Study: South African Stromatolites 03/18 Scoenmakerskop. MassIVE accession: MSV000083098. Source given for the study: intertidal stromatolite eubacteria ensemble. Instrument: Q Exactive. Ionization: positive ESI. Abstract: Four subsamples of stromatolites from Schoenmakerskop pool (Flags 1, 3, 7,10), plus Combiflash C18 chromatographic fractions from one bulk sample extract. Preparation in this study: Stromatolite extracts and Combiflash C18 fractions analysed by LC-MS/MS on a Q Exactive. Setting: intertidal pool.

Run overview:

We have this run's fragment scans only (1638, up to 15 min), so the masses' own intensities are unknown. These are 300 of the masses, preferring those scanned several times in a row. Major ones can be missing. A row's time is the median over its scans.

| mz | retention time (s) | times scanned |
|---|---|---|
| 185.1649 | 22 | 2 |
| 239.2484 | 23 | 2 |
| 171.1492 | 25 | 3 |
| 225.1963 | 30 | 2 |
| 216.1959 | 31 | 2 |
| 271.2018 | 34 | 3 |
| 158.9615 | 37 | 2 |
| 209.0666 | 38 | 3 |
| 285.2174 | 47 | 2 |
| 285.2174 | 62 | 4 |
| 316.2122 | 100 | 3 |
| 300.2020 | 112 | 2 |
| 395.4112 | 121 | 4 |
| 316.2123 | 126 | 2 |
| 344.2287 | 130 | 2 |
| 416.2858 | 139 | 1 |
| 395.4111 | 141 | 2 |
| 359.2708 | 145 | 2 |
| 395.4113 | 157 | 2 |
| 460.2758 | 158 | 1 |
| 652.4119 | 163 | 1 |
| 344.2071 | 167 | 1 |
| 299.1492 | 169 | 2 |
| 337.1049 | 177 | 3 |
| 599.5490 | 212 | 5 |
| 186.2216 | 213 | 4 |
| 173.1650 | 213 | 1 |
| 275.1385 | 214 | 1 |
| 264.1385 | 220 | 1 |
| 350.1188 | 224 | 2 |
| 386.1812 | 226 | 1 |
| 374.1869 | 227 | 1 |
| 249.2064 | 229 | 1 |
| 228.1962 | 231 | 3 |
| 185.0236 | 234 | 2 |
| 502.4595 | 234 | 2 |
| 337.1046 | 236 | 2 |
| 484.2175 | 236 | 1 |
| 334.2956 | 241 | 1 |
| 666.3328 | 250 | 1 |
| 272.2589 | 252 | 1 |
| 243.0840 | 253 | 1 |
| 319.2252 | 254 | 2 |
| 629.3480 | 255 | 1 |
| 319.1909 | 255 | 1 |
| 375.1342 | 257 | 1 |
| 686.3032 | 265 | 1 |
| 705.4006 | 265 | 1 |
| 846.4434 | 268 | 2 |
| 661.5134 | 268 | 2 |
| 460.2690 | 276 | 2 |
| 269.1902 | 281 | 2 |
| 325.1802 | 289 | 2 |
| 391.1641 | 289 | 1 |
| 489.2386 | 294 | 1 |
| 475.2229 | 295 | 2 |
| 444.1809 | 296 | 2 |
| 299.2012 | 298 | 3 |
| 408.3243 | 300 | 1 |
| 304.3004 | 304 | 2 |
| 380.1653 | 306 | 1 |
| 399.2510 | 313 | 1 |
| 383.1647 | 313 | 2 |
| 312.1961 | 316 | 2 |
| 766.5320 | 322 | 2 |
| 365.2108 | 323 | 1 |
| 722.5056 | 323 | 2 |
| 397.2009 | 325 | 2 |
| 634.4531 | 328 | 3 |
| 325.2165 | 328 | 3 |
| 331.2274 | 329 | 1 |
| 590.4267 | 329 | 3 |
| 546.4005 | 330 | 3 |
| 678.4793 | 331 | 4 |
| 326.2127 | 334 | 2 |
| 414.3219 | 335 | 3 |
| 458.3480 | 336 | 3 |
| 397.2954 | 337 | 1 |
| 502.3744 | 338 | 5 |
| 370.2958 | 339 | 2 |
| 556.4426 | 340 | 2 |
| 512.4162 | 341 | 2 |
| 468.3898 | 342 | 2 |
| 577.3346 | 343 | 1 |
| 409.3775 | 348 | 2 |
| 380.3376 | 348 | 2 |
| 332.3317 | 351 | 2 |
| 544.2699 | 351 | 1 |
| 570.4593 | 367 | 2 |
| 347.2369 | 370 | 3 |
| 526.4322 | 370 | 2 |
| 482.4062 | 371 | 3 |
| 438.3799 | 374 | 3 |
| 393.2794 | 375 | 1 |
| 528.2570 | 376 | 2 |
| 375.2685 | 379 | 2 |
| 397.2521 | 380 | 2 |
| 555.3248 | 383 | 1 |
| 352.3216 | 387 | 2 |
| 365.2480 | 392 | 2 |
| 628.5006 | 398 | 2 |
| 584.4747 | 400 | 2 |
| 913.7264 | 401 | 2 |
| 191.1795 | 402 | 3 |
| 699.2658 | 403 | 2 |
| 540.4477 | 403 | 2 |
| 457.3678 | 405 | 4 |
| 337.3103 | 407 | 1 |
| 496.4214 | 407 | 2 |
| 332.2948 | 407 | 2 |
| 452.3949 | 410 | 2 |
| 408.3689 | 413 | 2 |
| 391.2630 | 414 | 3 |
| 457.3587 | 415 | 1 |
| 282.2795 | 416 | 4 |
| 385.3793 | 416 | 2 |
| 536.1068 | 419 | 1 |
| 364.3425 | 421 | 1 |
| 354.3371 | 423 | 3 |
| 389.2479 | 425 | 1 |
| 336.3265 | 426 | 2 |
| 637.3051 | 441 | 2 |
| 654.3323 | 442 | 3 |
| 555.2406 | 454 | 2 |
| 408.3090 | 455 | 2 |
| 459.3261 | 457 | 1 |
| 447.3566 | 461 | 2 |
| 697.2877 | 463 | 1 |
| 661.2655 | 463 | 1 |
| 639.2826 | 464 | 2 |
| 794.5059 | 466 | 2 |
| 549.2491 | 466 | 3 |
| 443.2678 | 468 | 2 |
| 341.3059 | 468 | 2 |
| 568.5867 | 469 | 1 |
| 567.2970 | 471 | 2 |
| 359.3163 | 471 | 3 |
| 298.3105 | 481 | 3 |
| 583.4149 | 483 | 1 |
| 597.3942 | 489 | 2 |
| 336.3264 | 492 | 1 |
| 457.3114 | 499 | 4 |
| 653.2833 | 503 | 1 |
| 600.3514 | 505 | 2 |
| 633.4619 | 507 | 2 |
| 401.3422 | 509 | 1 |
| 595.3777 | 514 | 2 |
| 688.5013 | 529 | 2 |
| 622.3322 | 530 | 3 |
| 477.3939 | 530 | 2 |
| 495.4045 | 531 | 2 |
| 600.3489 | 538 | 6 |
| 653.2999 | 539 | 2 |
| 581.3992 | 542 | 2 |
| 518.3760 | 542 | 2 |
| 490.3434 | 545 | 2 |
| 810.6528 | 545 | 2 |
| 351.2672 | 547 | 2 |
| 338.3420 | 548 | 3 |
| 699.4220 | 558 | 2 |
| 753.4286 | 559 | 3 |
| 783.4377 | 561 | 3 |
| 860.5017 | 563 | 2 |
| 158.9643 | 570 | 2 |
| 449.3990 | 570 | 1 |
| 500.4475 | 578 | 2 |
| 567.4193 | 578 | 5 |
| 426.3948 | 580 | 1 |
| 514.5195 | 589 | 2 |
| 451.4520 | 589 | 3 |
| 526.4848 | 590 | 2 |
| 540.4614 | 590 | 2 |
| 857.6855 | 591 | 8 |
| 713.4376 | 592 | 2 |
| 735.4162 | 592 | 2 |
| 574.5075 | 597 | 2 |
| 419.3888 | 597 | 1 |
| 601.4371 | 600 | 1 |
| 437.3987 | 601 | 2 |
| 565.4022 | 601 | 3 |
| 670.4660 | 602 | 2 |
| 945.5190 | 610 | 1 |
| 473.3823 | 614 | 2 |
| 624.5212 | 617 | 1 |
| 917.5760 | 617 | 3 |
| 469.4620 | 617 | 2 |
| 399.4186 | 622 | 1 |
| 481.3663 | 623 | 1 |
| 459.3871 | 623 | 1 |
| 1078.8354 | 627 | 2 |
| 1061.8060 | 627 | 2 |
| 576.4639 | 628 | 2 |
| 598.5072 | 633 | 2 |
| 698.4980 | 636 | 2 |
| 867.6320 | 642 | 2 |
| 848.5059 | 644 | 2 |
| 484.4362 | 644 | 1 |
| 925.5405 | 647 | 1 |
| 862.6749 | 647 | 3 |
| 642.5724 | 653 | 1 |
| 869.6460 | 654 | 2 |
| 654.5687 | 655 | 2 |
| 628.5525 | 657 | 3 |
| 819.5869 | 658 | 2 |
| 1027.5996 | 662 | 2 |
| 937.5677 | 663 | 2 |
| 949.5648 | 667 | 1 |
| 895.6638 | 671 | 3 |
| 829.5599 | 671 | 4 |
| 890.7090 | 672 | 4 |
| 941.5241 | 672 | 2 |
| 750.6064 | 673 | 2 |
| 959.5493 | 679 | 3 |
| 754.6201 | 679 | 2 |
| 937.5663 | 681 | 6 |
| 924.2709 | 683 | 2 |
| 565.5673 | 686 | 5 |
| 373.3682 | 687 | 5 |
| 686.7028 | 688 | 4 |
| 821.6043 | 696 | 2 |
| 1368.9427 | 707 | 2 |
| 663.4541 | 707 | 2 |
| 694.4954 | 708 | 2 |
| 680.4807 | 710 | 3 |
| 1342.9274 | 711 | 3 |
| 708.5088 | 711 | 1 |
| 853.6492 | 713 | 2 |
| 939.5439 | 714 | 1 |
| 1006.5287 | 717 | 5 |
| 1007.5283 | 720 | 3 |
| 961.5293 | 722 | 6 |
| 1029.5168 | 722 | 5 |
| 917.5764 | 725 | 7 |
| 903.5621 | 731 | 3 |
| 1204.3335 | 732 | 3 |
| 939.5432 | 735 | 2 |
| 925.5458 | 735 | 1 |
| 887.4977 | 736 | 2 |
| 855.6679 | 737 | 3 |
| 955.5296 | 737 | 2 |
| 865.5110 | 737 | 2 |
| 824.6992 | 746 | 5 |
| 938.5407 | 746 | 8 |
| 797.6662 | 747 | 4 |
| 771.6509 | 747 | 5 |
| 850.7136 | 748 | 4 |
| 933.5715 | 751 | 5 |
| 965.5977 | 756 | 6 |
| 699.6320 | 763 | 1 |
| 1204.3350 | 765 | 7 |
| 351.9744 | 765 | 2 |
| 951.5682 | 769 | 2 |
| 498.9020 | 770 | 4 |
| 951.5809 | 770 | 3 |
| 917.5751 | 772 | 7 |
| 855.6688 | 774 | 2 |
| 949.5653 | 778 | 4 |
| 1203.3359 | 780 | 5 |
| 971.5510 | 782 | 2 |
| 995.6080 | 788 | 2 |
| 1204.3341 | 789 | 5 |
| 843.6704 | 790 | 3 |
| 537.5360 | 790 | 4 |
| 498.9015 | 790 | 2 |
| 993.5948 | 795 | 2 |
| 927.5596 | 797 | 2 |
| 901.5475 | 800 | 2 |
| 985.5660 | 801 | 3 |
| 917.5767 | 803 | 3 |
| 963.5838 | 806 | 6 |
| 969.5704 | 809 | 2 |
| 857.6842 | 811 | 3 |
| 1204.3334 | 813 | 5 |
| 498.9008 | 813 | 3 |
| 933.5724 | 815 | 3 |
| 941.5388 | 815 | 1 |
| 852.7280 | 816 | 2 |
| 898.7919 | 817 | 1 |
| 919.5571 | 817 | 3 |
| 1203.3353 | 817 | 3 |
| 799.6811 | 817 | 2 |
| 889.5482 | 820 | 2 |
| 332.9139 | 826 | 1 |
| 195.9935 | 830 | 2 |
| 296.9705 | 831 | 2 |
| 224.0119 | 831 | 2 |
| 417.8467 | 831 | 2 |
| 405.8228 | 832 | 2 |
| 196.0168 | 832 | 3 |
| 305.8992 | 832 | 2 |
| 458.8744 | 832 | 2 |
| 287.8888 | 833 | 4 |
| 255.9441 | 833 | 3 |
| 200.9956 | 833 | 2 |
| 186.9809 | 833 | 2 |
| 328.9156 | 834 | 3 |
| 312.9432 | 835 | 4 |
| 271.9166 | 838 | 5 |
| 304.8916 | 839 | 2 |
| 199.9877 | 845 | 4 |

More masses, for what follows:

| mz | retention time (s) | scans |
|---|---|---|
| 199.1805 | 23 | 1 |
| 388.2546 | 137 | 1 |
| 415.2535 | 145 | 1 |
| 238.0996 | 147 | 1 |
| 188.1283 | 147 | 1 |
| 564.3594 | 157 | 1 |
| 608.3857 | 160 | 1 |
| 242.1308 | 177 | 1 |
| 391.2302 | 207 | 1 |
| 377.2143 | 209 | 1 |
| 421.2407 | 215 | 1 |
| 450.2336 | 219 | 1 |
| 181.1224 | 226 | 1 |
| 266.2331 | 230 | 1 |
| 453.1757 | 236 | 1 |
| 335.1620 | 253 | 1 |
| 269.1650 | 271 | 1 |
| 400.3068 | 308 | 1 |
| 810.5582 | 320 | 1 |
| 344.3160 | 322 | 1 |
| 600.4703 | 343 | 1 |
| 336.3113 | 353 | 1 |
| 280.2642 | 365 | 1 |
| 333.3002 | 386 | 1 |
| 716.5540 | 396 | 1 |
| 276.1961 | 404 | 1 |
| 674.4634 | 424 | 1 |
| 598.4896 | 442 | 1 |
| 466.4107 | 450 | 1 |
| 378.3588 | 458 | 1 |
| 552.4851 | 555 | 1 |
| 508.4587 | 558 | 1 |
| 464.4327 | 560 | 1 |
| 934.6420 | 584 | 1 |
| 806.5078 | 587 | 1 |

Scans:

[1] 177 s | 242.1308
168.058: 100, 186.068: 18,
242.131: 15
[M+H]+ of C13H20ClNO: threo-Dihydrobupropion, CC(NC(C)(C)C)C(O)c1cccc(Cl)c1. (p = 0.94). Likely class: Benzene and substituted derivatives.
Peak formulas, by exact mass: 168.058 C9H11ClN+ (loss of C4H10O) | 186.068 C9H13ClNO+ from *NC(C)C(O)c1cccc(Cl)c1 | 242.131 C13H21ClNO+ precursor
Possible structures for C13H20ClNO [M+H]+ (probability): threo-Dihydrobupropion, CC(NC(C)(C)C)C(O)c1cccc(Cl)c1, p=0.94 | something else, p=0.06

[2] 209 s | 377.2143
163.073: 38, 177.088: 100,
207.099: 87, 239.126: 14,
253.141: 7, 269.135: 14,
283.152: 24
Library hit: N(COC)(COC)c1nc(N(CO)COC)nc(N(COC)COC)n1; C14H28N6O6; [M+H]+.
Peak formulas, by exact mass: 163.073 C6H7N6+ | 177.088 C7H9N6+ | 207.099 C8H11N6O+ | 283.152 C11H19N6O3+

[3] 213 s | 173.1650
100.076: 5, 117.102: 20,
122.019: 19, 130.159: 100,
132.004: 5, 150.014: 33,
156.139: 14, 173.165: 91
[M+H]+ of C9H20N2O; best candidate, uncertain: 1,1-dibutylurea, CCCCN(CCCC)C(N)=O. (p = 0.52). Likely class: Organic carbonic acids and derivatives.
Peak formulas, by exact mass: 100.076 C5H10NO+ (loss of C4H11N) | 117.102 C5H13N2O+ (loss of C4H8) | 130.159 C8H20N+ (loss of HNCO) | 156.139 C9H18NO+ (loss of NH3) | 173.165 C9H21N2O+ precursor
Possible structures for C9H20N2O [M+H]+ (probability): 1,1-dibutylurea, CCCCN(CCCC)C(N)=O, p=0.52 | something else, p=0.48

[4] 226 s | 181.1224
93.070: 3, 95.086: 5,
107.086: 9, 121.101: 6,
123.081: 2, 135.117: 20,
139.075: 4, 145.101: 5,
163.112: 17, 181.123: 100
[M+H]+ of Dihydroactinidiolide (C11H16O2); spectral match. CC1(C)CCCC2(C)OC(=O)C=C12. (Benzofurans).
Peak formulas, by exact mass: 93.070 C7H9+ (loss of C4H8O2) | 95.086 C7H11+ (loss of C4H6O2) | 107.086 C8H11+ (loss of C3H6O2) | 121.101 C9H13+ (loss of C2H4O2) | 123.081 C8H11O+ (loss of C3H6O) | 135.117 C10H15+ (loss of CH2O2) | 139.075 C8H11O2+ (loss of C3H6) | 145.101 C11H13+ (loss of 2 H2O) | 163.112 C11H15O+ (loss of H2O) | 181.123 C11H17O2+ precursor

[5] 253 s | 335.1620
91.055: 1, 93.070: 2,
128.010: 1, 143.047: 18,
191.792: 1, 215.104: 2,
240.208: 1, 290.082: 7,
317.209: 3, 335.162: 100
[M+Na]+ of C20H24O3; best candidate, uncertain: trenbolone acetate, CC(=O)OC1CCC2C3CCC4=CC(=O)CCC4=C3C=CC12C. (p = 0.53).
Peak formulas, by exact mass: 91.055 C7H7+ | 93.070 C7H9+ | 143.047 C8H8NaO+ (loss of C12H16O2) | 215.104 C12H16NaO2+ (loss of C8H8O) | 335.162 C20H24NaO3+ precursor
Possible structures for C20H24O3 [M+Na]+ (probability): trenbolone acetate, CC(=O)OC1CCC2C3CCC4=CC(=O)CCC4=C3C=CC12C, p=0.53 | something else, p=0.47

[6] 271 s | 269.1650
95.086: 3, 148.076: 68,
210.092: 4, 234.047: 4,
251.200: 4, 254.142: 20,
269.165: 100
Putatively Michler`s ketone (C17H20N2O, [M+H]+): CN(C)c1ccc(C(=O)c2ccc(N(C)C)cc2)cc1. Class: Benzenoids > Benzene and substituted derivatives.
Peak formulas, by exact mass: 148.076 C9H10NO+ from *C(=O)c1ccc(N(C)C)cc1 | 210.092 C14H12NO+ (loss of C3H9N) | 254.142 C16H18N2O+• | 269.165 C17H21N2O+ precursor

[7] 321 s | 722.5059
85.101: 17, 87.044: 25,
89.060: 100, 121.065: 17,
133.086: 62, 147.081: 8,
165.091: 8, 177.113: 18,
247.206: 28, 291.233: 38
[M+NH4]+ of C37H68O12; a weak lead is CCCCCCCCCc1ccc(OCCOCCOCCOCCOCCOCCOCCOCCOCCOCCOCCO)cc1 or something close to it. (p = 0.52). Likely class: Phenol ethers.
Peak formulas, by exact mass: 85.101 C6H13+ | 87.044 C4H7O2+ | 89.060 C4H9O2+ | 121.065 C8H9O+ | 133.086 C6H13O3+ | 147.081 C10H11O+ | 165.091 C10H13O2+ | 177.113 C8H17O4+ | 247.206 C17H27O+ | 291.233 C19H31O2+
Possible structures for C37H68O12 [M+NH4]+ (probability): CCCCCCCCCc1ccc(OCCOCCOCCOCCOCCOCCOCCOCCOCCOCCOCCO)cc1, p=0.37 | CCCCCCC(C)(C)c1ccc(OCCOCCOCCOCCOCCOCCOCCOCCOCCOCCOCCO)cc1, p=0.11 | CCC(C)CCC(CC)c1ccc(OCCOCCOCCOCCOCCOCCOCCOCCOCCOCCOCCO)cc1, p=0.06 | something else, p=0.46

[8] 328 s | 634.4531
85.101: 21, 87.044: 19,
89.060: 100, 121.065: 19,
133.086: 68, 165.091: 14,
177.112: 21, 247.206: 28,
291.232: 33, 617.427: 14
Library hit: Nonoxynol-9; C33H60O10; [M+NH4]+; CCCCCCCCCc1ccc(OCCOCCOCCOCCOCCOCCOCCOCCOCCO)cc1. Class: Phenol ethers.
Peak formulas, by exact mass: 85.101 C6H13+ from *CCCCCC | 87.044 C4H7O2+ | 89.060 C4H9O2+ from *CCOCCO | 121.065 C8H9O+ | 133.086 C6H13O3+ from *CCOCCOCCO | 165.091 C10H13O2+ | 177.112 C8H17O4+ from *CCOCCOCCOCCO | 247.206 C17H27O+ from *CCOc1ccc(CCCCCCCCC)cc1 | 291.232 C19H31O2+ from *CCOCCOc1ccc(CCCCCCCCC)cc1 | 617.427 C33H61O10+ (loss of NH3)

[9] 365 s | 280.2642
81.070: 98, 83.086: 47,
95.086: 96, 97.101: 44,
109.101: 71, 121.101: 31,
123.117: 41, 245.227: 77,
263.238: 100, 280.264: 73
Probably FA 18:2 amide, C18H33NO, as [M+H]+. (p = 0.79).
Peak formulas, by exact mass: 81.070 C6H9+ (loss of C12H25NO) | 83.086 C6H11+ (loss of C12H23NO) | 95.086 C7H11+ (loss of C11H23NO) | 97.101 C7H13+ (loss of C11H21NO) | 109.101 C8H13+ (loss of C10H21NO) | 121.101 C9H13+ (loss of C9H21NO) | 123.117 C9H15+ (loss of C9H19NO) | 245.227 C18H29+ (loss of H2O + NH3) | 263.238 C18H31O+ (loss of NH3) | 280.264 C18H34NO+ precursor

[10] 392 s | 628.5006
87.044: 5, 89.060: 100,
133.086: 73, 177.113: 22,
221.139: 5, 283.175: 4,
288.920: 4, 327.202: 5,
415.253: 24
[M+NH4]+ of C32H66O10; a weak lead is CCCCCCCCCCCCCCOCCOCCOCCOCCOCCOCCOCCOCCOCCO or something close to it. (p = 0.65). Likely class: Organooxygen compounds.
Peak formulas, by exact mass: 87.044 C4H7O2+ | 89.060 C4H9O2+ | 133.086 C6H13O3+ | 177.113 C8H17O4+ | 221.139 C10H21O5+ | 283.175 C12H27O7+ | 327.202 C14H31O8+ | 415.253 C18H39O10+

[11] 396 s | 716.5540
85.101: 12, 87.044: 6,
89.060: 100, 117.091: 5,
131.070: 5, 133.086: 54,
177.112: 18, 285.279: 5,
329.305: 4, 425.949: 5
[M+NH4]+ of C36H74O12; a weak lead is CCCCCCCCCCCCCCOCCOCCOCCOCCOCCOCCOCCOCCOCCOCCOCCO or something close to it. (p = 0.53). Likely class: Organooxygen compounds.
Peak formulas, by exact mass: 85.101 C6H13+ | 87.044 C4H7O2+ | 89.060 C4H9O2+ | 117.091 C6H13O2+ | 131.070 C6H11O3+ | 133.086 C6H13O3+ | 177.112 C8H17O4+ | 285.279 C18H37O2+ | 329.305 C20H41O3+

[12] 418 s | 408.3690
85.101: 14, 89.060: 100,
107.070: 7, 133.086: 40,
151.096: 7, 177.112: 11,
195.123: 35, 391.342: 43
[M+NH4]+ of C22H46O5; a weak lead is 2-[2-[2-(2-tetradecoxyethoxy)ethoxy]ethoxy]ethanol, CCCCCCCCCCCCCCOCCOCCOCCOCCO or something close to it. (p = 0.68). Likely class: Organooxygen compounds.
Peak formulas, by exact mass: 85.101 C6H13+ | 107.070 C4H11O3+ | 151.096 C6H15O4+ | 195.123 C8H19O5+ | 391.342 C22H47O5+ (loss of NH3)

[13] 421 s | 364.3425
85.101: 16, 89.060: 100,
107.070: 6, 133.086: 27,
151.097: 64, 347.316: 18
[M+NH4]+ of C20H42O4; a weak lead is 2-[2-(2-tetradecoxyethoxy)ethoxy]ethanol, CCCCCCCCCCCCCCOCCOCCOCCO or something close to it. (p = 0.61). Likely class: Organooxygen compounds.
Peak formulas, by exact mass: 85.101 C6H13+ | 107.070 C4H11O3+ | 151.097 C6H15O4+ | 347.316 C20H43O4+ (loss of NH3)

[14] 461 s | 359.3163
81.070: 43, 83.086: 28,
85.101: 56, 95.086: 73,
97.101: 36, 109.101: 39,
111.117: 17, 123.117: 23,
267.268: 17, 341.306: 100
Level 3: C21H42O4 | [M+H]+ | MG 18:0 or isomer. Class: monoacylglycerol.
Peak formulas, by exact mass: 81.070 C6H9+ | 83.086 C6H11+ | 85.101 C6H13+ | 95.086 C7H11+ | 97.101 C7H13+ | 109.101 C8H13+ | 111.117 C8H15+ | 123.117 C9H15+ | 267.268 C18H35O+ (loss of C3H8O3) | 341.306 C21H41O3+ (loss of H2O)

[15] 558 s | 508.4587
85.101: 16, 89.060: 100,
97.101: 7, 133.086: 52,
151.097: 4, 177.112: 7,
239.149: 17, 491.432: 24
[M+NH4]+ of C28H58O6; a weak lead is 2-[2-[2-[2-(2-octadecoxyethoxy)ethoxy]ethoxy]ethoxy]ethanol, CCCCCCCCCCCCCCCCCCOCCOCCOCCOCCOCCO or something close to it. (p = 0.59). Likely class: Organooxygen compounds.
Peak formulas, by exact mass: 85.101 C6H13+ | 97.101 C7H13+ | 151.097 C6H15O4+ | 239.149 C10H23O6+ | 491.432 C28H59O6+ (loss of NH3)

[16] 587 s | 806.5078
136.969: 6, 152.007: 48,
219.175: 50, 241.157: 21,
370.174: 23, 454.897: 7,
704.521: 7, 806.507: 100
[M+Na]+ of C48H69N3O6; best candidate, uncertain: Irganox 3114, CC(C)(C)c1cc(Cn2c(=O)n(Cc3cc(C(C)(C)C)c(O)c(C(C)(C)C)c3)c(=O)n(Cc3cc(C(C)(C)C)c(O)c(C(C)(C)C)c3)c2=O)cc(C(C)(C)C)c1O. (p = 0.67). Likely class: Benzene and substituted derivatives.
Peak formulas, by exact mass: 152.007 C3H3N3NaO3+ | 219.175 C15H23O+ | 241.157 C15H22NaO+ | 370.174 C18H25N3NaO4+ | 806.507 C48H69N3NaO6+ precursor
Possible structures for C48H69N3O6 [M+Na]+ (probability): Irganox 3114, CC(C)(C)c1cc(Cn2c(=O)n(Cc3cc(C(C)(C)C)c(O)c(C(C)(C)C)c3)c(=O)n(Cc3cc(C(C)(C)C)c(O)c(C(C)(C)C)c3)c2=O)cc(C(C)(C)C)c1O, p=0.67 | something else, p=0.33

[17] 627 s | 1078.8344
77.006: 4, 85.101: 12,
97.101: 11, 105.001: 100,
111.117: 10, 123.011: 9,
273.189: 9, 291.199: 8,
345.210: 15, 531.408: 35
[2M+NH4]+ of C30H58O5S; a weak lead is CCCCCCCCCCCCOC(=O)CCSCCC(=O)OCCCCCCC(O)CCCCC or something close to it. Another ion of the same compound would help confirm this. (p = 0.69).
Peak formulas, by exact mass: 77.006 C2H5OS+ | 85.101 C6H13+ | 97.101 C7H13+ | 105.001 C3H5O2S+ | 111.117 C8H15+ | 123.011 C3H7O3S+ | 273.189 C15H29O2S+ | 291.199 C15H31O3S+ | 345.210 C18H33O4S+

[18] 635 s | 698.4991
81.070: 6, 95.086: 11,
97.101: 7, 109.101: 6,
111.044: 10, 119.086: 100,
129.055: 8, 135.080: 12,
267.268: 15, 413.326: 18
[M+NH4]+ of C42H64O7; a weak lead is CCCCCCCCCCCCCCCCCC(=O)OCC(O)C1OC(c2ccc(C)c(C)c2)OC2COC(c3ccc(C)c(C)c3)OC21 or something close to it. (p = 0.57).
Peak formulas, by exact mass: 81.070 C6H9+ | 95.086 C7H11+ | 97.101 C7H13+ | 109.101 C8H13+ | 111.044 C6H7O2+ | 119.086 C9H11+ | 129.055 C6H9O3+ | 135.080 C9H11O+ | 267.268 C18H35O+ | 413.326 C24H45O5+

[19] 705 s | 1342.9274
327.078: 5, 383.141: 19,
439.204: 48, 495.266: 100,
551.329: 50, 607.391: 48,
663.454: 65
[2M+NH4]+ of C42H63O4P; best candidate, uncertain: Tris(2,4-di-tert-butylphenyl)phosphate, CC(C)(C)c1ccc(OP(=O)(Oc2ccc(C(C)(C)C)cc2C(C)(C)C)Oc2ccc(C(C)(C)C)cc2C(C)(C)C)c(C(C)(C)C)c1. Another ion of the same compound would help confirm this. (p = 0.63).
Peak formulas, by exact mass: 327.078 C18H16O4P+ | 383.141 C22H24O4P+ | 439.204 C26H32O4P+ | 495.266 C30H40O4P+

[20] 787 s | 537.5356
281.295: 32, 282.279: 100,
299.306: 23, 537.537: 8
[M+H]+ of C34H68N2O2; probably N-[2-(hexadecanoylamino)ethyl]hexadecanamide, CCCCCCCCCCCCCCCC(=O)NCCNC(=O)CCCCCCCCCCCCCCC or a near isomer. (p = 0.73). Likely class: Fatty Acyls.
Peak formulas, by exact mass: 281.295 C18H37N2+ | 282.279 C18H36NO+ | 299.306 C18H39N2O+ | 537.537 C34H69N2O2+ precursor

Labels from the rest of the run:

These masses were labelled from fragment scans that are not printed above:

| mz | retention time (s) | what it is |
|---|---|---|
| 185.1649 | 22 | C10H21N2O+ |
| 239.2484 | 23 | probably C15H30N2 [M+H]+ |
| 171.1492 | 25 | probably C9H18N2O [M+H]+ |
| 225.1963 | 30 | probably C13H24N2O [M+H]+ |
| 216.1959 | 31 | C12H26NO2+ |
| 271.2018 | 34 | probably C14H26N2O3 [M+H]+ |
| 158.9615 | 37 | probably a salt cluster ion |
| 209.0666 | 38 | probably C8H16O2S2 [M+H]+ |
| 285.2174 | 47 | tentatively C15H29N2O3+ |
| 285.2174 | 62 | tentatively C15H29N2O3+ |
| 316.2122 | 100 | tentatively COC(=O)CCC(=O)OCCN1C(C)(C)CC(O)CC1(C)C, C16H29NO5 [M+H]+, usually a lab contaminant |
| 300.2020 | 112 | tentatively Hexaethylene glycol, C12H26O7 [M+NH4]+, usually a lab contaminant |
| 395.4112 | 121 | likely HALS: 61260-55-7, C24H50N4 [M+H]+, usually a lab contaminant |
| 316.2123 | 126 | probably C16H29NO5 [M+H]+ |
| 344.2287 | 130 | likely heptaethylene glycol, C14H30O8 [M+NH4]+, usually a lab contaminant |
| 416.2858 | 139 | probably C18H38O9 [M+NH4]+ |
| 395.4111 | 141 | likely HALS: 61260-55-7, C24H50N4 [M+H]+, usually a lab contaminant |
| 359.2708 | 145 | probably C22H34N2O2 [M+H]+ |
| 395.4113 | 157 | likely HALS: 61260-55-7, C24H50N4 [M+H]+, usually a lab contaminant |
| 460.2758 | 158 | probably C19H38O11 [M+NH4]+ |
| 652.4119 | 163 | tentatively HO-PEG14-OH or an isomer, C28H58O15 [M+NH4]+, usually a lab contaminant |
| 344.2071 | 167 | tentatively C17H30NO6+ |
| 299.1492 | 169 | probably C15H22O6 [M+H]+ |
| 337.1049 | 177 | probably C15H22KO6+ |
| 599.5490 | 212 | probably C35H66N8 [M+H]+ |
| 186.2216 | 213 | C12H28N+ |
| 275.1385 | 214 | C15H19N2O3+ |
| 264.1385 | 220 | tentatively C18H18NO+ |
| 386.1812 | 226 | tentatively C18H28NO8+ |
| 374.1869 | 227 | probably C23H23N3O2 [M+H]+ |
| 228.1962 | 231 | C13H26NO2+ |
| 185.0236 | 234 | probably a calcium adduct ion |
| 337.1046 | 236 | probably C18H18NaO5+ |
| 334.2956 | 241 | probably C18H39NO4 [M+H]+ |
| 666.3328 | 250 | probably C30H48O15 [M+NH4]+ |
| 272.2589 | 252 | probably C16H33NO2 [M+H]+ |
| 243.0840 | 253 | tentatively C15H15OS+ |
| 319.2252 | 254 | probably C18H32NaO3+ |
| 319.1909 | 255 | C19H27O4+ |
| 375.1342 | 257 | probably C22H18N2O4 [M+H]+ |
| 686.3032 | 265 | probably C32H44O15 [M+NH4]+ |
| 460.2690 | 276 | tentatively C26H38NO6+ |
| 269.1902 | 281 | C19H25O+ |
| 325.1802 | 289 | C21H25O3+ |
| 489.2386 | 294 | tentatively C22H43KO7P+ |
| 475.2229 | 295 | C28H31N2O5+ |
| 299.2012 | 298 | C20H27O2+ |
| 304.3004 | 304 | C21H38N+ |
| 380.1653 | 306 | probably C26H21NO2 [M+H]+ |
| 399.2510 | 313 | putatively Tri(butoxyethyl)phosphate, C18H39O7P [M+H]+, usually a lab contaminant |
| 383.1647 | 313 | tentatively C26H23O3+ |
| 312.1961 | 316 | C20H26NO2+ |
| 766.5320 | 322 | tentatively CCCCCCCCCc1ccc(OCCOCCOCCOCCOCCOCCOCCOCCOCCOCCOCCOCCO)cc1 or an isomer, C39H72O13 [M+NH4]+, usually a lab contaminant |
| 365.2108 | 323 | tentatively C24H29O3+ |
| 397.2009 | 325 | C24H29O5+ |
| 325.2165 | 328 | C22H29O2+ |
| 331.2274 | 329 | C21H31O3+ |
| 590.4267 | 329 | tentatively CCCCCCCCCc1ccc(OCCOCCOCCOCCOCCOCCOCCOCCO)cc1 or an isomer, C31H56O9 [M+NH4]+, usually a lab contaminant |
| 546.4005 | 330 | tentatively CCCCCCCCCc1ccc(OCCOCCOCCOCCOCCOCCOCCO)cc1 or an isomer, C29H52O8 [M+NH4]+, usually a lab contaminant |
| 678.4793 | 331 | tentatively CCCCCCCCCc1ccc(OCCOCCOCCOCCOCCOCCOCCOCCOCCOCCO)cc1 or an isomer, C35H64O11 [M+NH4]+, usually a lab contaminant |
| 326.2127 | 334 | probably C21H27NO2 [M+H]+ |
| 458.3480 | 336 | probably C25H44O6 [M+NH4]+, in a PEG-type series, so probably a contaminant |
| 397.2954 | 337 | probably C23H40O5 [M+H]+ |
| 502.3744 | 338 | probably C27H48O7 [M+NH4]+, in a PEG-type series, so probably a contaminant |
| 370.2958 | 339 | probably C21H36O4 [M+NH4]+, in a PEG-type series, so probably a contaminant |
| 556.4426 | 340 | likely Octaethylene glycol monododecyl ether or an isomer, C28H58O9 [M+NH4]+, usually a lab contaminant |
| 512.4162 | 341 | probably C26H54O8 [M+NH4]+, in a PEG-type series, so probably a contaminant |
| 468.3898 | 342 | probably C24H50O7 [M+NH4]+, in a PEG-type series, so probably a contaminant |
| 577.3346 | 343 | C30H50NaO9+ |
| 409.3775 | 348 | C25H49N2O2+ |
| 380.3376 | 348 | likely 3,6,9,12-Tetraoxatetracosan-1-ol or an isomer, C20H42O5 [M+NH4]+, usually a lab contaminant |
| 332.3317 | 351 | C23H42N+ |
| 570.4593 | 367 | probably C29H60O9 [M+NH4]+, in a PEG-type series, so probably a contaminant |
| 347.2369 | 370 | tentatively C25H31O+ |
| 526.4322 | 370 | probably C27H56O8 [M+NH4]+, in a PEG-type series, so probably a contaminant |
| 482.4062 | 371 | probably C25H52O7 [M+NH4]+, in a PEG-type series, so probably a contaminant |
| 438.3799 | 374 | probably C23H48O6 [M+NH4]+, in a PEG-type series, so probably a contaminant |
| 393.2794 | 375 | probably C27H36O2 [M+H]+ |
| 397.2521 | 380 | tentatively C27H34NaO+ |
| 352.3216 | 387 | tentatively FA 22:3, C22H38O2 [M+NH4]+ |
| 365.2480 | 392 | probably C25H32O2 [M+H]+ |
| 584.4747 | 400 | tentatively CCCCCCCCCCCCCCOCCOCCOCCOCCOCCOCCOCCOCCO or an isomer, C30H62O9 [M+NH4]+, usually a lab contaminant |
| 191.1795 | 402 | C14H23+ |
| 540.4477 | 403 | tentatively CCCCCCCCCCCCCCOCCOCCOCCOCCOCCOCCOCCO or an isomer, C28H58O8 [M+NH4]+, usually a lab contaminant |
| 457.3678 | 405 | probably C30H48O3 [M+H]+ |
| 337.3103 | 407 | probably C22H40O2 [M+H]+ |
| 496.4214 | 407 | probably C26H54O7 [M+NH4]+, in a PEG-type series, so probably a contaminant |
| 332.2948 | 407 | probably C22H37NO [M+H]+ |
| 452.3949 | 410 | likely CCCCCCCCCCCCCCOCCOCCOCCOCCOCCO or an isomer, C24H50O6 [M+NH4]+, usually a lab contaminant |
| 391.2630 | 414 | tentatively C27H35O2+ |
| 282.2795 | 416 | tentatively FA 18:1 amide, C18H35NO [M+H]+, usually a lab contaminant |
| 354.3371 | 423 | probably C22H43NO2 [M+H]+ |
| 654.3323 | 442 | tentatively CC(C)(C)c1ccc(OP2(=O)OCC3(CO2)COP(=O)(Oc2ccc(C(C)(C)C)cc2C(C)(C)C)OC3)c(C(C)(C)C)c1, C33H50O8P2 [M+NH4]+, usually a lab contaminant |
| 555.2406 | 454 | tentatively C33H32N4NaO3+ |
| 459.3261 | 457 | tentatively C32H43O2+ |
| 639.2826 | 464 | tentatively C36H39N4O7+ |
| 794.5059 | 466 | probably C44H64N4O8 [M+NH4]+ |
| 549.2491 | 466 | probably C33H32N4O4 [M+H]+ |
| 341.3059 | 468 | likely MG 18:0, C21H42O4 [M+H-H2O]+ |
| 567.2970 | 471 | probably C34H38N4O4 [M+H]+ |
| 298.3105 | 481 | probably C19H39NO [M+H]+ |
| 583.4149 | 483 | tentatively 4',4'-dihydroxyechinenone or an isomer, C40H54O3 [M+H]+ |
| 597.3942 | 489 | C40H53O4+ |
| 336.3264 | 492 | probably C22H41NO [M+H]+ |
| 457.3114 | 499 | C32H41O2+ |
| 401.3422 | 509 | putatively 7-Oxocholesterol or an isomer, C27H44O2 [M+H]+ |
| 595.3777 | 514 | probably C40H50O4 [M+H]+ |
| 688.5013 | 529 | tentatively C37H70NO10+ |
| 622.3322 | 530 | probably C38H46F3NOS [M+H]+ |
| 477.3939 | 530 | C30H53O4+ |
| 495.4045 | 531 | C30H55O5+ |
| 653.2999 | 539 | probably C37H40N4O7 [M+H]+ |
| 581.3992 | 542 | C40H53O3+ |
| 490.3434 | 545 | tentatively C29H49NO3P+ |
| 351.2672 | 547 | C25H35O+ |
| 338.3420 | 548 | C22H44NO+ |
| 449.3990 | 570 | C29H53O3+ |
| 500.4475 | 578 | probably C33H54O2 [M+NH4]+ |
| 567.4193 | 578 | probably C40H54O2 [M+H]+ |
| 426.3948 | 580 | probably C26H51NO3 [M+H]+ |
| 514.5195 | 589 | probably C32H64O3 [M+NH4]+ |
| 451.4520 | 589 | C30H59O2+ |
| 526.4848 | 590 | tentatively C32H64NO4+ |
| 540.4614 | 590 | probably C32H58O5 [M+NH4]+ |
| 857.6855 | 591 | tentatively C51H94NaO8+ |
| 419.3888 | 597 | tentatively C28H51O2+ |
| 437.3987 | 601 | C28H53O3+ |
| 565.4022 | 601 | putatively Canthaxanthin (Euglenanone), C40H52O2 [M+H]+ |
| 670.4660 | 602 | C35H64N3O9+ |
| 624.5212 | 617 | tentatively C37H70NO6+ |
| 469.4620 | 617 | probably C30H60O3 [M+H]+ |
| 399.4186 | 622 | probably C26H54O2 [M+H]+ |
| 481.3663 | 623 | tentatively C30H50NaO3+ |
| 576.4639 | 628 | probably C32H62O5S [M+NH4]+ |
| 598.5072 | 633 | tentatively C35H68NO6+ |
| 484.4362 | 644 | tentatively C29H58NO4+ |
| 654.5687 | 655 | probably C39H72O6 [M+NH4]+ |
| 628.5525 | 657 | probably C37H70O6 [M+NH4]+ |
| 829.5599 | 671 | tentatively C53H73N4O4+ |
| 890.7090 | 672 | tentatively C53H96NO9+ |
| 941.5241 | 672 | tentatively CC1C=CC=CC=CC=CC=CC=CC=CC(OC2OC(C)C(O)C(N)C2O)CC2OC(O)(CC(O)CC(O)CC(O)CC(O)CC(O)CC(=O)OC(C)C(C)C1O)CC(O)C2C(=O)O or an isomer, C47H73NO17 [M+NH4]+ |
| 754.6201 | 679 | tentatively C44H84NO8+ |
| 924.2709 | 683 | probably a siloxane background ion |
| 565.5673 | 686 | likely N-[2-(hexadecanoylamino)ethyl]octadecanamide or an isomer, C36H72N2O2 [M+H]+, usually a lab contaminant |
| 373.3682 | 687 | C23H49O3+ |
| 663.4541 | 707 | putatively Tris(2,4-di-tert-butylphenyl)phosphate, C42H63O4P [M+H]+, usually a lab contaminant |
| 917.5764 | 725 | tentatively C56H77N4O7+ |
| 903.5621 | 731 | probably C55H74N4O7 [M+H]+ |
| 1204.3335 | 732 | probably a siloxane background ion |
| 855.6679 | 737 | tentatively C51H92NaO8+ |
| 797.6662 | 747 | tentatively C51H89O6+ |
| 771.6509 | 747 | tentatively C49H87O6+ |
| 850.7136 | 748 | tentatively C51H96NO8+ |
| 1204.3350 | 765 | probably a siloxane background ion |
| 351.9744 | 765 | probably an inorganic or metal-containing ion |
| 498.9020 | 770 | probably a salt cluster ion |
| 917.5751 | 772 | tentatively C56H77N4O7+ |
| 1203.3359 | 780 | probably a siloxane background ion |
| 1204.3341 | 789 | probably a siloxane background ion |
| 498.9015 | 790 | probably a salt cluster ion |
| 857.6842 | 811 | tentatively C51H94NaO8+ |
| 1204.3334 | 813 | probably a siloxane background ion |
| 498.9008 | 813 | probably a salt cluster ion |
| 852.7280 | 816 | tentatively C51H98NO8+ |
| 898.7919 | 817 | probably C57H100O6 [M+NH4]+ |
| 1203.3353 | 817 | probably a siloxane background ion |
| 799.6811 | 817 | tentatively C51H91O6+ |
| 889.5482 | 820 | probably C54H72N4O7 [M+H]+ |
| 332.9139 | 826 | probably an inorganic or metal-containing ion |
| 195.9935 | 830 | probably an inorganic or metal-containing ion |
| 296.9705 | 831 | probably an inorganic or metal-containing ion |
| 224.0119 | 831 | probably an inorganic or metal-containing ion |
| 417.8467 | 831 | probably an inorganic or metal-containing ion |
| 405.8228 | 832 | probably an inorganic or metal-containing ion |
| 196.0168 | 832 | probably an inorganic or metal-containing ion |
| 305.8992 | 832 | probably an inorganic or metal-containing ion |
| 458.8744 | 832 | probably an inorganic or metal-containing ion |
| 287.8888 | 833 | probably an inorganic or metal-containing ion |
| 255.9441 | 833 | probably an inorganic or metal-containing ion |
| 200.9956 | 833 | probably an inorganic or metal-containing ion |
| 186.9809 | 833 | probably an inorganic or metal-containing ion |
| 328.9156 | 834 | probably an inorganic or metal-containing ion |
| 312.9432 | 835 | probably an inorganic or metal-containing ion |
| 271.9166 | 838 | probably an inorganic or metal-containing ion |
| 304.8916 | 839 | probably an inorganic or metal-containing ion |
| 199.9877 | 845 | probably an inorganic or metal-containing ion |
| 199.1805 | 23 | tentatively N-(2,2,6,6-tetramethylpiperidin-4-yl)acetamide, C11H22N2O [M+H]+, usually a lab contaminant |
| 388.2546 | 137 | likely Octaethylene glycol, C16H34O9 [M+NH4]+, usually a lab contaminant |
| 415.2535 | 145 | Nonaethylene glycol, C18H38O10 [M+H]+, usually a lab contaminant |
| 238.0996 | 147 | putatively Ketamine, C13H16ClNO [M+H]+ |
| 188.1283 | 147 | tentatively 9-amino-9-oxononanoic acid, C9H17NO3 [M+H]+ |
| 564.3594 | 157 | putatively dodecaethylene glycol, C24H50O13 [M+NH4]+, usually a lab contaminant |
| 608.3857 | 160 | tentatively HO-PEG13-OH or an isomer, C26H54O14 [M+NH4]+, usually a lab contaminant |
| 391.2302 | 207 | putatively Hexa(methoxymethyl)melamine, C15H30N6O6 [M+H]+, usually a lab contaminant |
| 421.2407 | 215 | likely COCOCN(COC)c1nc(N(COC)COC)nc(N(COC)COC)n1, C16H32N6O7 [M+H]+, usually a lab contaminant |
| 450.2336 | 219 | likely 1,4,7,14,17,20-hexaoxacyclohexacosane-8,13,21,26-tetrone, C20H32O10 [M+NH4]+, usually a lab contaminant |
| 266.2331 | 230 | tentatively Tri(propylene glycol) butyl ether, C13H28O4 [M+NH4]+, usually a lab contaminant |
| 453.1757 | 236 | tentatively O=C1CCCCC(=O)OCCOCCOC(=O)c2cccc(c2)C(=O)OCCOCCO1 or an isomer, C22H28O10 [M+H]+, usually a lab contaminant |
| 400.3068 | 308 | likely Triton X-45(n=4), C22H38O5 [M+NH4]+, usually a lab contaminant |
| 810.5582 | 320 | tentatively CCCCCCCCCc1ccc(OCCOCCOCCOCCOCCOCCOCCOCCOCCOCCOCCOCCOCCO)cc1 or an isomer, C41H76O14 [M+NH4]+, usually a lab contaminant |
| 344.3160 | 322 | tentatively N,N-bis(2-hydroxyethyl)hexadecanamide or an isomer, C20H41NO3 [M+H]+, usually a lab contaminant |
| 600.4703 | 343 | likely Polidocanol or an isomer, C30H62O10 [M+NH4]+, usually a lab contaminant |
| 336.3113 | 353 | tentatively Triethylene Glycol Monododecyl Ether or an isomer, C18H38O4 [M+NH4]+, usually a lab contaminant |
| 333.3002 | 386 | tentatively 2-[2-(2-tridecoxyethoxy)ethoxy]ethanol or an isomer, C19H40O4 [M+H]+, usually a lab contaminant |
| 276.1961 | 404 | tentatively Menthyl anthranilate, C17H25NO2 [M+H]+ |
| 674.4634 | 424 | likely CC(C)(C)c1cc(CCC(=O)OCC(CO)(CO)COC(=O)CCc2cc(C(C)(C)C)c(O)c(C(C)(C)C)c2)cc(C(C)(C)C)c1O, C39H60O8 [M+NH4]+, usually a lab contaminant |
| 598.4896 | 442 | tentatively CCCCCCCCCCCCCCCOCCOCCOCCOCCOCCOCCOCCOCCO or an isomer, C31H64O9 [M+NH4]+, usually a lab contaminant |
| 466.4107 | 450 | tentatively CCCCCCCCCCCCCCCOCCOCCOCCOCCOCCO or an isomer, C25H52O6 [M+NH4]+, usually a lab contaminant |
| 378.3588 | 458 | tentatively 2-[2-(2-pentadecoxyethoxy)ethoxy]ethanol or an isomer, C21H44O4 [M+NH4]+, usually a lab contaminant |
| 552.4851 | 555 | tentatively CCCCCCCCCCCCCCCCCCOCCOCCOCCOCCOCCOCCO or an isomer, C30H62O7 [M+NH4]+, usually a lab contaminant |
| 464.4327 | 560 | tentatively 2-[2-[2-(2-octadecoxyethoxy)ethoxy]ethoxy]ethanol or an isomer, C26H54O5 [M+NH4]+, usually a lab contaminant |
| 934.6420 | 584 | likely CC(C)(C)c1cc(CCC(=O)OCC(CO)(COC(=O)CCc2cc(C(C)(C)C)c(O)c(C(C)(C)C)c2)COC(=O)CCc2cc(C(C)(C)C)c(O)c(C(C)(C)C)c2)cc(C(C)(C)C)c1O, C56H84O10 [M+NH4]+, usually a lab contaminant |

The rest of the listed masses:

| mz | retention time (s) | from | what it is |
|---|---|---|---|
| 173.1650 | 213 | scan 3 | tentatively 1,1-dibutylurea, C9H20N2O [M+H]+ |
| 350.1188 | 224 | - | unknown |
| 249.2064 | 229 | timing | probably [M+H]+ of the molecule that gives 266.2331 (tentatively Tri(propylene glycol) butyl ether), usually a lab contaminant |
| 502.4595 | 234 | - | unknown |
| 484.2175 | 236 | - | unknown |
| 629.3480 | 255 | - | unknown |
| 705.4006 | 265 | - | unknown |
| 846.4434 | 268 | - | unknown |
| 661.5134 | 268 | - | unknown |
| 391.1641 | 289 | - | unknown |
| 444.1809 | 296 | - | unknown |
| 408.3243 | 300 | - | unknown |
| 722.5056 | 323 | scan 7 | tentatively CCCCCCCCCc1ccc(OCCOCCOCCOCCOCCOCCOCCOCCOCCOCCOCCO)cc1 or an isomer, C37H68O12 [M+NH4]+, usually a lab contaminant |
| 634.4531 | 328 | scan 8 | putatively Nonoxynol-9, C33H60O10 [M+NH4]+, usually a lab contaminant |
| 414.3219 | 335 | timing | probably [M+NH4]+ of the molecule that gives 397.2954 (C23H40O5) |
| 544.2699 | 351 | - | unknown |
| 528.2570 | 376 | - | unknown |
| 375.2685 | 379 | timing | probably [M+H-H2O]+ of the molecule that gives 393.2794 (C27H36O2) |
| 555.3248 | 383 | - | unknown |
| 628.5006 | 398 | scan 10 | tentatively CCCCCCCCCCCCCCOCCOCCOCCOCCOCCOCCOCCOCCOCCO or an isomer, C32H66O10 [M+NH4]+, usually a lab contaminant |
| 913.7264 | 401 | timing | probably [2M+H]+ of the molecule that gives 457.3678 (C30H48O3) |
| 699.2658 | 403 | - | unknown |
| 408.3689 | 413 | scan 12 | tentatively 2-[2-[2-(2-tetradecoxyethoxy)ethoxy]ethoxy]ethanol or an isomer, C22H46O5 [M+NH4]+, usually a lab contaminant |
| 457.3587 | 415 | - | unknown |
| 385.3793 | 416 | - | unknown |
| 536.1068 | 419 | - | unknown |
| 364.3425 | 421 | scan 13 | tentatively 2-[2-(2-tetradecoxyethoxy)ethoxy]ethanol or an isomer, C20H42O4 [M+NH4]+, usually a lab contaminant |
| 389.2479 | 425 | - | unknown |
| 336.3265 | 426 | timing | probably [M+H-H2O]+ of the molecule that gives 354.3371 (C22H43NO2) |
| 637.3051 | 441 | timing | probably [M+H]+ of the molecule that gives 654.3323 (C33H50O8P2), usually a lab contaminant |
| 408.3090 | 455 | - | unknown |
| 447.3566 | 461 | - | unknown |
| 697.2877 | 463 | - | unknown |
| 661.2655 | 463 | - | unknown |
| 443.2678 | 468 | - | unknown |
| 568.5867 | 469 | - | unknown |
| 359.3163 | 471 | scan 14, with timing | probably [M+H]+ of the molecule that gives 341.3059 (likely MG 18:0) |
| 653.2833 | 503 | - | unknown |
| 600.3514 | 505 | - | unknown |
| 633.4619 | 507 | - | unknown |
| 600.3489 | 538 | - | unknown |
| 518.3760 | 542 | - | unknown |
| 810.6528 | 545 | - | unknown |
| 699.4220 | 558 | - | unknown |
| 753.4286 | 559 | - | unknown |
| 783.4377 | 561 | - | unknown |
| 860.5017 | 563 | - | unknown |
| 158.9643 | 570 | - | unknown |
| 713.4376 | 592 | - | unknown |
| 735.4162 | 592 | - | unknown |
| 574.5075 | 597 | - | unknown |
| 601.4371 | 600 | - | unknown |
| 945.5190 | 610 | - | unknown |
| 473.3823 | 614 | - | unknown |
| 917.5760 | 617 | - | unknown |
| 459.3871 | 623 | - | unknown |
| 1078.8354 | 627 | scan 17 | tentatively CCCCCCCCCCCCOC(=O)CCSCCC(=O)OCCCCCCC(O)CCCCC or an isomer, C30H58O5S [2M+NH4]+, usually a lab contaminant |
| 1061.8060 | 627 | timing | probably [2M+H]+ of the molecule that gives 1078.8354 (tentatively CCCCCCCCCCCCOC(=O)CCSCCC(=O)OCCCCCCC(O)CCCCC or an isomer), usually a lab contaminant |
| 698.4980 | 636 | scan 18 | tentatively CCCCCCCCCCCCCCCCCC(=O)OCC(O)C1OC(c2ccc(C)c(C)c2)OC2COC(c3ccc(C)c(C)c3)OC21 or an isomer, C42H64O7 [M+NH4]+ |
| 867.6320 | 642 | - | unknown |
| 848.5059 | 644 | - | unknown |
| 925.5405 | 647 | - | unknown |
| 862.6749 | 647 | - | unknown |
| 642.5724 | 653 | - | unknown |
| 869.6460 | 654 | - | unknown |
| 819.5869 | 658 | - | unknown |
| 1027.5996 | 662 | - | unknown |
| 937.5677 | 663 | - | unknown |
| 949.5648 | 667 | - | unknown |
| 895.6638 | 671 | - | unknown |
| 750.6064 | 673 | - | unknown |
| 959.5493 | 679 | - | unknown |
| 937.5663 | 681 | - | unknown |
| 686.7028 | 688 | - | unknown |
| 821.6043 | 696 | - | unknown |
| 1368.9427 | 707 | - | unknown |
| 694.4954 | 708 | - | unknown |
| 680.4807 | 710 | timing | probably [M+NH4]+ of the molecule that gives 663.4541 (putatively Tris(2,4-di-tert-butylphenyl)phosphate), usually a lab contaminant |
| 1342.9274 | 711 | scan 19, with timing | probably [2M+NH4]+ of the molecule that gives 663.4541 (putatively Tris(2,4-di-tert-butylphenyl)phosphate), usually a lab contaminant |
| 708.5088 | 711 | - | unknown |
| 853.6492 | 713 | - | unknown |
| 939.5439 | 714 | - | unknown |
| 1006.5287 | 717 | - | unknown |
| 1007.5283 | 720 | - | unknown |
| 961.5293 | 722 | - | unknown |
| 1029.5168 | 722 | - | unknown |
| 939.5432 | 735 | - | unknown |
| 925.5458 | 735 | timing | probably [M+Na]+ of the molecule that gives 903.5621 (C55H74N4O7) |
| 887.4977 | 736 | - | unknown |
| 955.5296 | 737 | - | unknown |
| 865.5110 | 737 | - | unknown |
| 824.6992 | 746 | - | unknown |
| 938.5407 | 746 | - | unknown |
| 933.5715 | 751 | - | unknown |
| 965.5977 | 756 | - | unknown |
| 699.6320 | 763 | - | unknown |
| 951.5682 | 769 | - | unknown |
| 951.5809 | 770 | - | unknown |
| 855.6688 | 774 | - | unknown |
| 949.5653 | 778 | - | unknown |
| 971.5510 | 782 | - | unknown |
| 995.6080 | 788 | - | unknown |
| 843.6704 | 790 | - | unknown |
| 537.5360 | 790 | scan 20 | likely N-[2-(hexadecanoylamino)ethyl]hexadecanamide or an isomer, C34H68N2O2 [M+H]+, usually a lab contaminant |
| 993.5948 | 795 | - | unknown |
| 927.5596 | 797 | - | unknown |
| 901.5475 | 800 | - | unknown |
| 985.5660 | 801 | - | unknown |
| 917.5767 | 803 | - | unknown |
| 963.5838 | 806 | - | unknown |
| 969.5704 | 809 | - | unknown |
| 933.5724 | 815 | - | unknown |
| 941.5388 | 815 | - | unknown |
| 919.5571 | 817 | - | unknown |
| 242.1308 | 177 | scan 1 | threo-Dihydrobupropion, C13H20ClNO [M+H]+ |
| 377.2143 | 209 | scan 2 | putatively COCN(CO)c1nc(N(COC)COC)nc(N(COC)COC)n1, C14H28N6O6 [M+H]+, usually a lab contaminant |
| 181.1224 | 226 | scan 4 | putatively Dihydroactinidiolide, C11H16O2 [M+H]+ |
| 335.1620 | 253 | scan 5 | tentatively trenbolone acetate, C20H24O3 [M+Na]+ |
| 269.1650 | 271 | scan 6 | putatively Michler`s ketone, C17H20N2O [M+H]+, usually a lab contaminant |
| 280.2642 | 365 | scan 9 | likely FA 18:2 amide, C18H33NO [M+H]+ |
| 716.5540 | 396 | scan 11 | tentatively CCCCCCCCCCCCCCOCCOCCOCCOCCOCCOCCOCCOCCOCCOCCOCCO or an isomer, C36H74O12 [M+NH4]+, usually a lab contaminant |
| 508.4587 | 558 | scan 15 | tentatively 2-[2-[2-[2-(2-octadecoxyethoxy)ethoxy]ethoxy]ethoxy]ethanol or an isomer, C28H58O6 [M+NH4]+, usually a lab contaminant |
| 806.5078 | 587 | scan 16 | tentatively Irganox 3114, C48H69N3O6 [M+Na]+, usually a lab contaminant |

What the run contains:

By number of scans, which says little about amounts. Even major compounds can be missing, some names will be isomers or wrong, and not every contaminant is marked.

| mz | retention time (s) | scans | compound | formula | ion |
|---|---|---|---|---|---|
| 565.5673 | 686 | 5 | likely N-[2-(hexadecanoylamino)ethyl]octadecanamide or an isomer, usually a lab contaminant | C36H72N2O2 | [M+H]+ |
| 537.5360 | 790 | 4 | likely N-[2-(hexadecanoylamino)ethyl]hexadecanamide or an isomer, usually a lab contaminant | C34H68N2O2 | [M+H]+ |
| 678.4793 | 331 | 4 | tentatively CCCCCCCCCc1ccc(OCCOCCOCCOCCOCCOCCOCCOCCOCCOCCO)cc1 or an isomer, usually a lab contaminant | C35H64O11 | [M+NH4]+ |
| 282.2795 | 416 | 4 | tentatively FA 18:1 amide, usually a lab contaminant | C18H35NO | [M+H]+ |
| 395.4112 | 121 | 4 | likely HALS: 61260-55-7, usually a lab contaminant | C24H50N4 | [M+H]+ |
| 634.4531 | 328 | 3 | putatively Nonoxynol-9, usually a lab contaminant | C33H60O10 | [M+NH4]+ |
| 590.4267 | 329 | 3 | tentatively CCCCCCCCCc1ccc(OCCOCCOCCOCCOCCOCCOCCOCCO)cc1 or an isomer, usually a lab contaminant | C31H56O9 | [M+NH4]+ |
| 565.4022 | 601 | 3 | putatively Canthaxanthin (Euglenanone) | C40H52O2 | [M+H]+ |
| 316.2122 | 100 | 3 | tentatively COC(=O)CCC(=O)OCCN1C(C)(C)CC(O)CC1(C)C, usually a lab contaminant | C16H29NO5 | [M+H]+ |
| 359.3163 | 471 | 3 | likely MG 18:0 | C21H42O4 | probably [M+H]+ |
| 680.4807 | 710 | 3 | putatively Tris(2,4-di-tert-butylphenyl)phosphate, usually a lab contaminant | C42H63O4P | probably [M+NH4]+ |
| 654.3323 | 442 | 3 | tentatively CC(C)(C)c1ccc(OP2(=O)OCC3(CO2)COP(=O)(Oc2ccc(C(C)(C)C)cc2C(C)(C)C)OC3)c(C(C)(C)C)c1, usually a lab contaminant | C33H50O8P2 | [M+NH4]+ |
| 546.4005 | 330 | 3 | tentatively CCCCCCCCCc1ccc(OCCOCCOCCOCCOCCOCCOCCO)cc1 or an isomer, usually a lab contaminant | C29H52O8 | [M+NH4]+ |
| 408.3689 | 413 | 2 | tentatively 2-[2-[2-(2-tetradecoxyethoxy)ethoxy]ethoxy]ethanol or an isomer, usually a lab contaminant | C22H46O5 | [M+NH4]+ |
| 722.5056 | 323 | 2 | tentatively CCCCCCCCCc1ccc(OCCOCCOCCOCCOCCOCCOCCOCCOCCOCCOCCO)cc1 or an isomer, usually a lab contaminant | C37H68O12 | [M+NH4]+ |
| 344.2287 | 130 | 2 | likely heptaethylene glycol, usually a lab contaminant | C14H30O8 | [M+NH4]+ |
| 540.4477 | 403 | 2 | tentatively CCCCCCCCCCCCCCOCCOCCOCCOCCOCCOCCOCCO or an isomer, usually a lab contaminant | C28H58O8 | [M+NH4]+ |
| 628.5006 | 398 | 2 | tentatively CCCCCCCCCCCCCCOCCOCCOCCOCCOCCOCCOCCOCCOCCO or an isomer, usually a lab contaminant | C32H66O10 | [M+NH4]+ |
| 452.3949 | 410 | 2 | likely CCCCCCCCCCCCCCOCCOCCOCCOCCOCCO or an isomer, usually a lab contaminant | C24H50O6 | [M+NH4]+ |
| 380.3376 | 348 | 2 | likely 3,6,9,12-Tetraoxatetracosan-1-ol or an isomer, usually a lab contaminant | C20H42O5 | [M+NH4]+ |
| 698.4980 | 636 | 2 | tentatively CCCCCCCCCCCCCCCCCC(=O)OCC(O)C1OC(c2ccc(C)c(C)c2)OC2COC(c3ccc(C)c(C)c3)OC21 or an isomer | C42H64O7 | [M+NH4]+ |
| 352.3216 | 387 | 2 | tentatively FA 22:3 | C22H38O2 | [M+NH4]+ |
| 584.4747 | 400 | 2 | tentatively CCCCCCCCCCCCCCOCCOCCOCCOCCOCCOCCOCCOCCO or an isomer, usually a lab contaminant | C30H62O9 | [M+NH4]+ |
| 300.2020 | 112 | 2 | tentatively Hexaethylene glycol, usually a lab contaminant | C12H26O7 | [M+NH4]+ |
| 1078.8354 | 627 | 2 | tentatively CCCCCCCCCCCCOC(=O)CCSCCC(=O)OCCCCCCC(O)CCCCC or an isomer, usually a lab contaminant | C30H58O5S | [2M+NH4]+ |
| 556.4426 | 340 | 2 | likely Octaethylene glycol monododecyl ether or an isomer, usually a lab contaminant | C28H58O9 | [M+NH4]+ |
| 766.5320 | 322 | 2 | tentatively CCCCCCCCCc1ccc(OCCOCCOCCOCCOCCOCCOCCOCCOCCOCCOCCOCCO)cc1 or an isomer, usually a lab contaminant | C39H72O13 | [M+NH4]+ |
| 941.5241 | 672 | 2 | tentatively CC1C=CC=CC=CC=CC=CC=CC=CC(OC2OC(C)C(O)C(N)C2O)CC2OC(O)(CC(O)CC(O)CC(O)CC(O)CC(O)CC(=O)OC(C)C(C)C1O)CC(O)C2C(=O)O or an isomer | C47H73NO17 | [M+NH4]+ |
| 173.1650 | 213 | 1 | tentatively 1,1-dibutylurea | C9H20N2O | [M+H]+ |
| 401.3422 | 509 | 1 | putatively 7-Oxocholesterol or an isomer | C27H44O2 | [M+H]+ |
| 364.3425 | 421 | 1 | tentatively 2-[2-(2-tetradecoxyethoxy)ethoxy]ethanol or an isomer, usually a lab contaminant | C20H42O4 | [M+NH4]+ |
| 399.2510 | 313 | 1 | putatively Tri(butoxyethyl)phosphate, usually a lab contaminant | C18H39O7P | [M+H]+ |
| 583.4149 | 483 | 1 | tentatively 4',4'-dihydroxyechinenone or an isomer | C40H54O3 | [M+H]+ |
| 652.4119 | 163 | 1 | tentatively HO-PEG14-OH or an isomer, usually a lab contaminant | C28H58O15 | [M+NH4]+ |
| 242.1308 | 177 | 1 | threo-Dihydrobupropion | C13H20ClNO | [M+H]+ |
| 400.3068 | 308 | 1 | likely Triton X-45(n=4), usually a lab contaminant | C22H38O5 | [M+NH4]+ |
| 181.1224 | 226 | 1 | putatively Dihydroactinidiolide | C11H16O2 | [M+H]+ |
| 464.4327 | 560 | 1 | tentatively 2-[2-[2-(2-octadecoxyethoxy)ethoxy]ethoxy]ethanol or an isomer, usually a lab contaminant | C26H54O5 | [M+NH4]+ |
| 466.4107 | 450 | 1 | tentatively CCCCCCCCCCCCCCCOCCOCCOCCOCCOCCO or an isomer, usually a lab contaminant | C25H52O6 | [M+NH4]+ |
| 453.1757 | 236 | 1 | tentatively O=C1CCCCC(=O)OCCOCCOC(=O)c2cccc(c2)C(=O)OCCOCCO1 or an isomer, usually a lab contaminant | C22H28O10 | [M+H]+ |
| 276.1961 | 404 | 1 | tentatively Menthyl anthranilate | C17H25NO2 | [M+H]+ |
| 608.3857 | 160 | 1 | tentatively HO-PEG13-OH or an isomer, usually a lab contaminant | C26H54O14 | [M+NH4]+ |
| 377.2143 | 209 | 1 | putatively COCN(CO)c1nc(N(COC)COC)nc(N(COC)COC)n1, usually a lab contaminant | C14H28N6O6 | [M+H]+ |
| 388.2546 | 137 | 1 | likely Octaethylene glycol, usually a lab contaminant | C16H34O9 | [M+NH4]+ |
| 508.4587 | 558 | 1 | tentatively 2-[2-[2-[2-(2-octadecoxyethoxy)ethoxy]ethoxy]ethoxy]ethanol or an isomer, usually a lab contaminant | C28H58O6 | [M+NH4]+ |
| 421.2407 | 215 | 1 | likely COCOCN(COC)c1nc(N(COC)COC)nc(N(COC)COC)n1, usually a lab contaminant | C16H32N6O7 | [M+H]+ |
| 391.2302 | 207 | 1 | putatively Hexa(methoxymethyl)melamine, usually a lab contaminant | C15H30N6O6 | [M+H]+ |
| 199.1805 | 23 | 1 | tentatively N-(2,2,6,6-tetramethylpiperidin-4-yl)acetamide, usually a lab contaminant | C11H22N2O | [M+H]+ |
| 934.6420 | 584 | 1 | likely CC(C)(C)c1cc(CCC(=O)OCC(CO)(COC(=O)CCc2cc(C(C)(C)C)c(O)c(C(C)(C)C)c2)COC(=O)CCc2cc(C(C)(C)C)c(O)c(C(C)(C)C)c2)cc(C(C)(C)C)c1O, usually a lab contaminant | C56H84O10 | [M+NH4]+ |
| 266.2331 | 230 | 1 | tentatively Tri(propylene glycol) butyl ether, usually a lab contaminant | C13H28O4 | [M+NH4]+ |
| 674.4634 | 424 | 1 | likely CC(C)(C)c1cc(CCC(=O)OCC(CO)(CO)COC(=O)CCc2cc(C(C)(C)C)c(O)c(C(C)(C)C)c2)cc(C(C)(C)C)c1O, usually a lab contaminant | C39H60O8 | [M+NH4]+ |
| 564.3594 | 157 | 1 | putatively dodecaethylene glycol, usually a lab contaminant | C24H50O13 | [M+NH4]+ |
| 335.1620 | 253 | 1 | tentatively trenbolone acetate | C20H24O3 | [M+Na]+ |
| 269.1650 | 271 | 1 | putatively Michler`s ketone, usually a lab contaminant | C17H20N2O | [M+H]+ |
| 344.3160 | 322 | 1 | tentatively N,N-bis(2-hydroxyethyl)hexadecanamide or an isomer, usually a lab contaminant | C20H41NO3 | [M+H]+ |
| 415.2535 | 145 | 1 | Nonaethylene glycol, usually a lab contaminant | C18H38O10 | [M+H]+ |
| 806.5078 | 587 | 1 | tentatively Irganox 3114, usually a lab contaminant | C48H69N3O6 | [M+Na]+ |
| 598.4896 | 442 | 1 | tentatively CCCCCCCCCCCCCCCOCCOCCOCCOCCOCCOCCOCCOCCO or an isomer, usually a lab contaminant | C31H64O9 | [M+NH4]+ |
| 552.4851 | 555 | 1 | tentatively CCCCCCCCCCCCCCCCCCOCCOCCOCCOCCOCCOCCO or an isomer, usually a lab contaminant | C30H62O7 | [M+NH4]+ |
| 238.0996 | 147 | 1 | putatively Ketamine | C13H16ClNO | [M+H]+ |
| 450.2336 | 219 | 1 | likely 1,4,7,14,17,20-hexaoxacyclohexacosane-8,13,21,26-tetrone, usually a lab contaminant | C20H32O10 | [M+NH4]+ |
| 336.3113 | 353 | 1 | tentatively Triethylene Glycol Monododecyl Ether or an isomer, usually a lab contaminant | C18H38O4 | [M+NH4]+ |
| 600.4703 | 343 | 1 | likely Polidocanol or an isomer, usually a lab contaminant | C30H62O10 | [M+NH4]+ |
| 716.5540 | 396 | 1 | tentatively CCCCCCCCCCCCCCOCCOCCOCCOCCOCCOCCOCCOCCOCCOCCOCCO or an isomer, usually a lab contaminant | C36H74O12 | [M+NH4]+ |
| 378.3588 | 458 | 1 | tentatively 2-[2-(2-pentadecoxyethoxy)ethoxy]ethanol or an isomer, usually a lab contaminant | C21H44O4 | [M+NH4]+ |
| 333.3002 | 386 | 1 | tentatively 2-[2-(2-tridecoxyethoxy)ethoxy]ethanol or an isomer, usually a lab contaminant | C19H40O4 | [M+H]+ |
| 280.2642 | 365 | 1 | likely FA 18:2 amide | C18H33NO | [M+H]+ |
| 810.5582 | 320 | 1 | tentatively CCCCCCCCCc1ccc(OCCOCCOCCOCCOCCOCCOCCOCCOCCOCCOCCOCCOCCO)cc1 or an isomer, usually a lab contaminant | C41H76O14 | [M+NH4]+ |
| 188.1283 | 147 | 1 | tentatively 9-amino-9-oxononanoic acid | C9H17NO3 | [M+H]+ |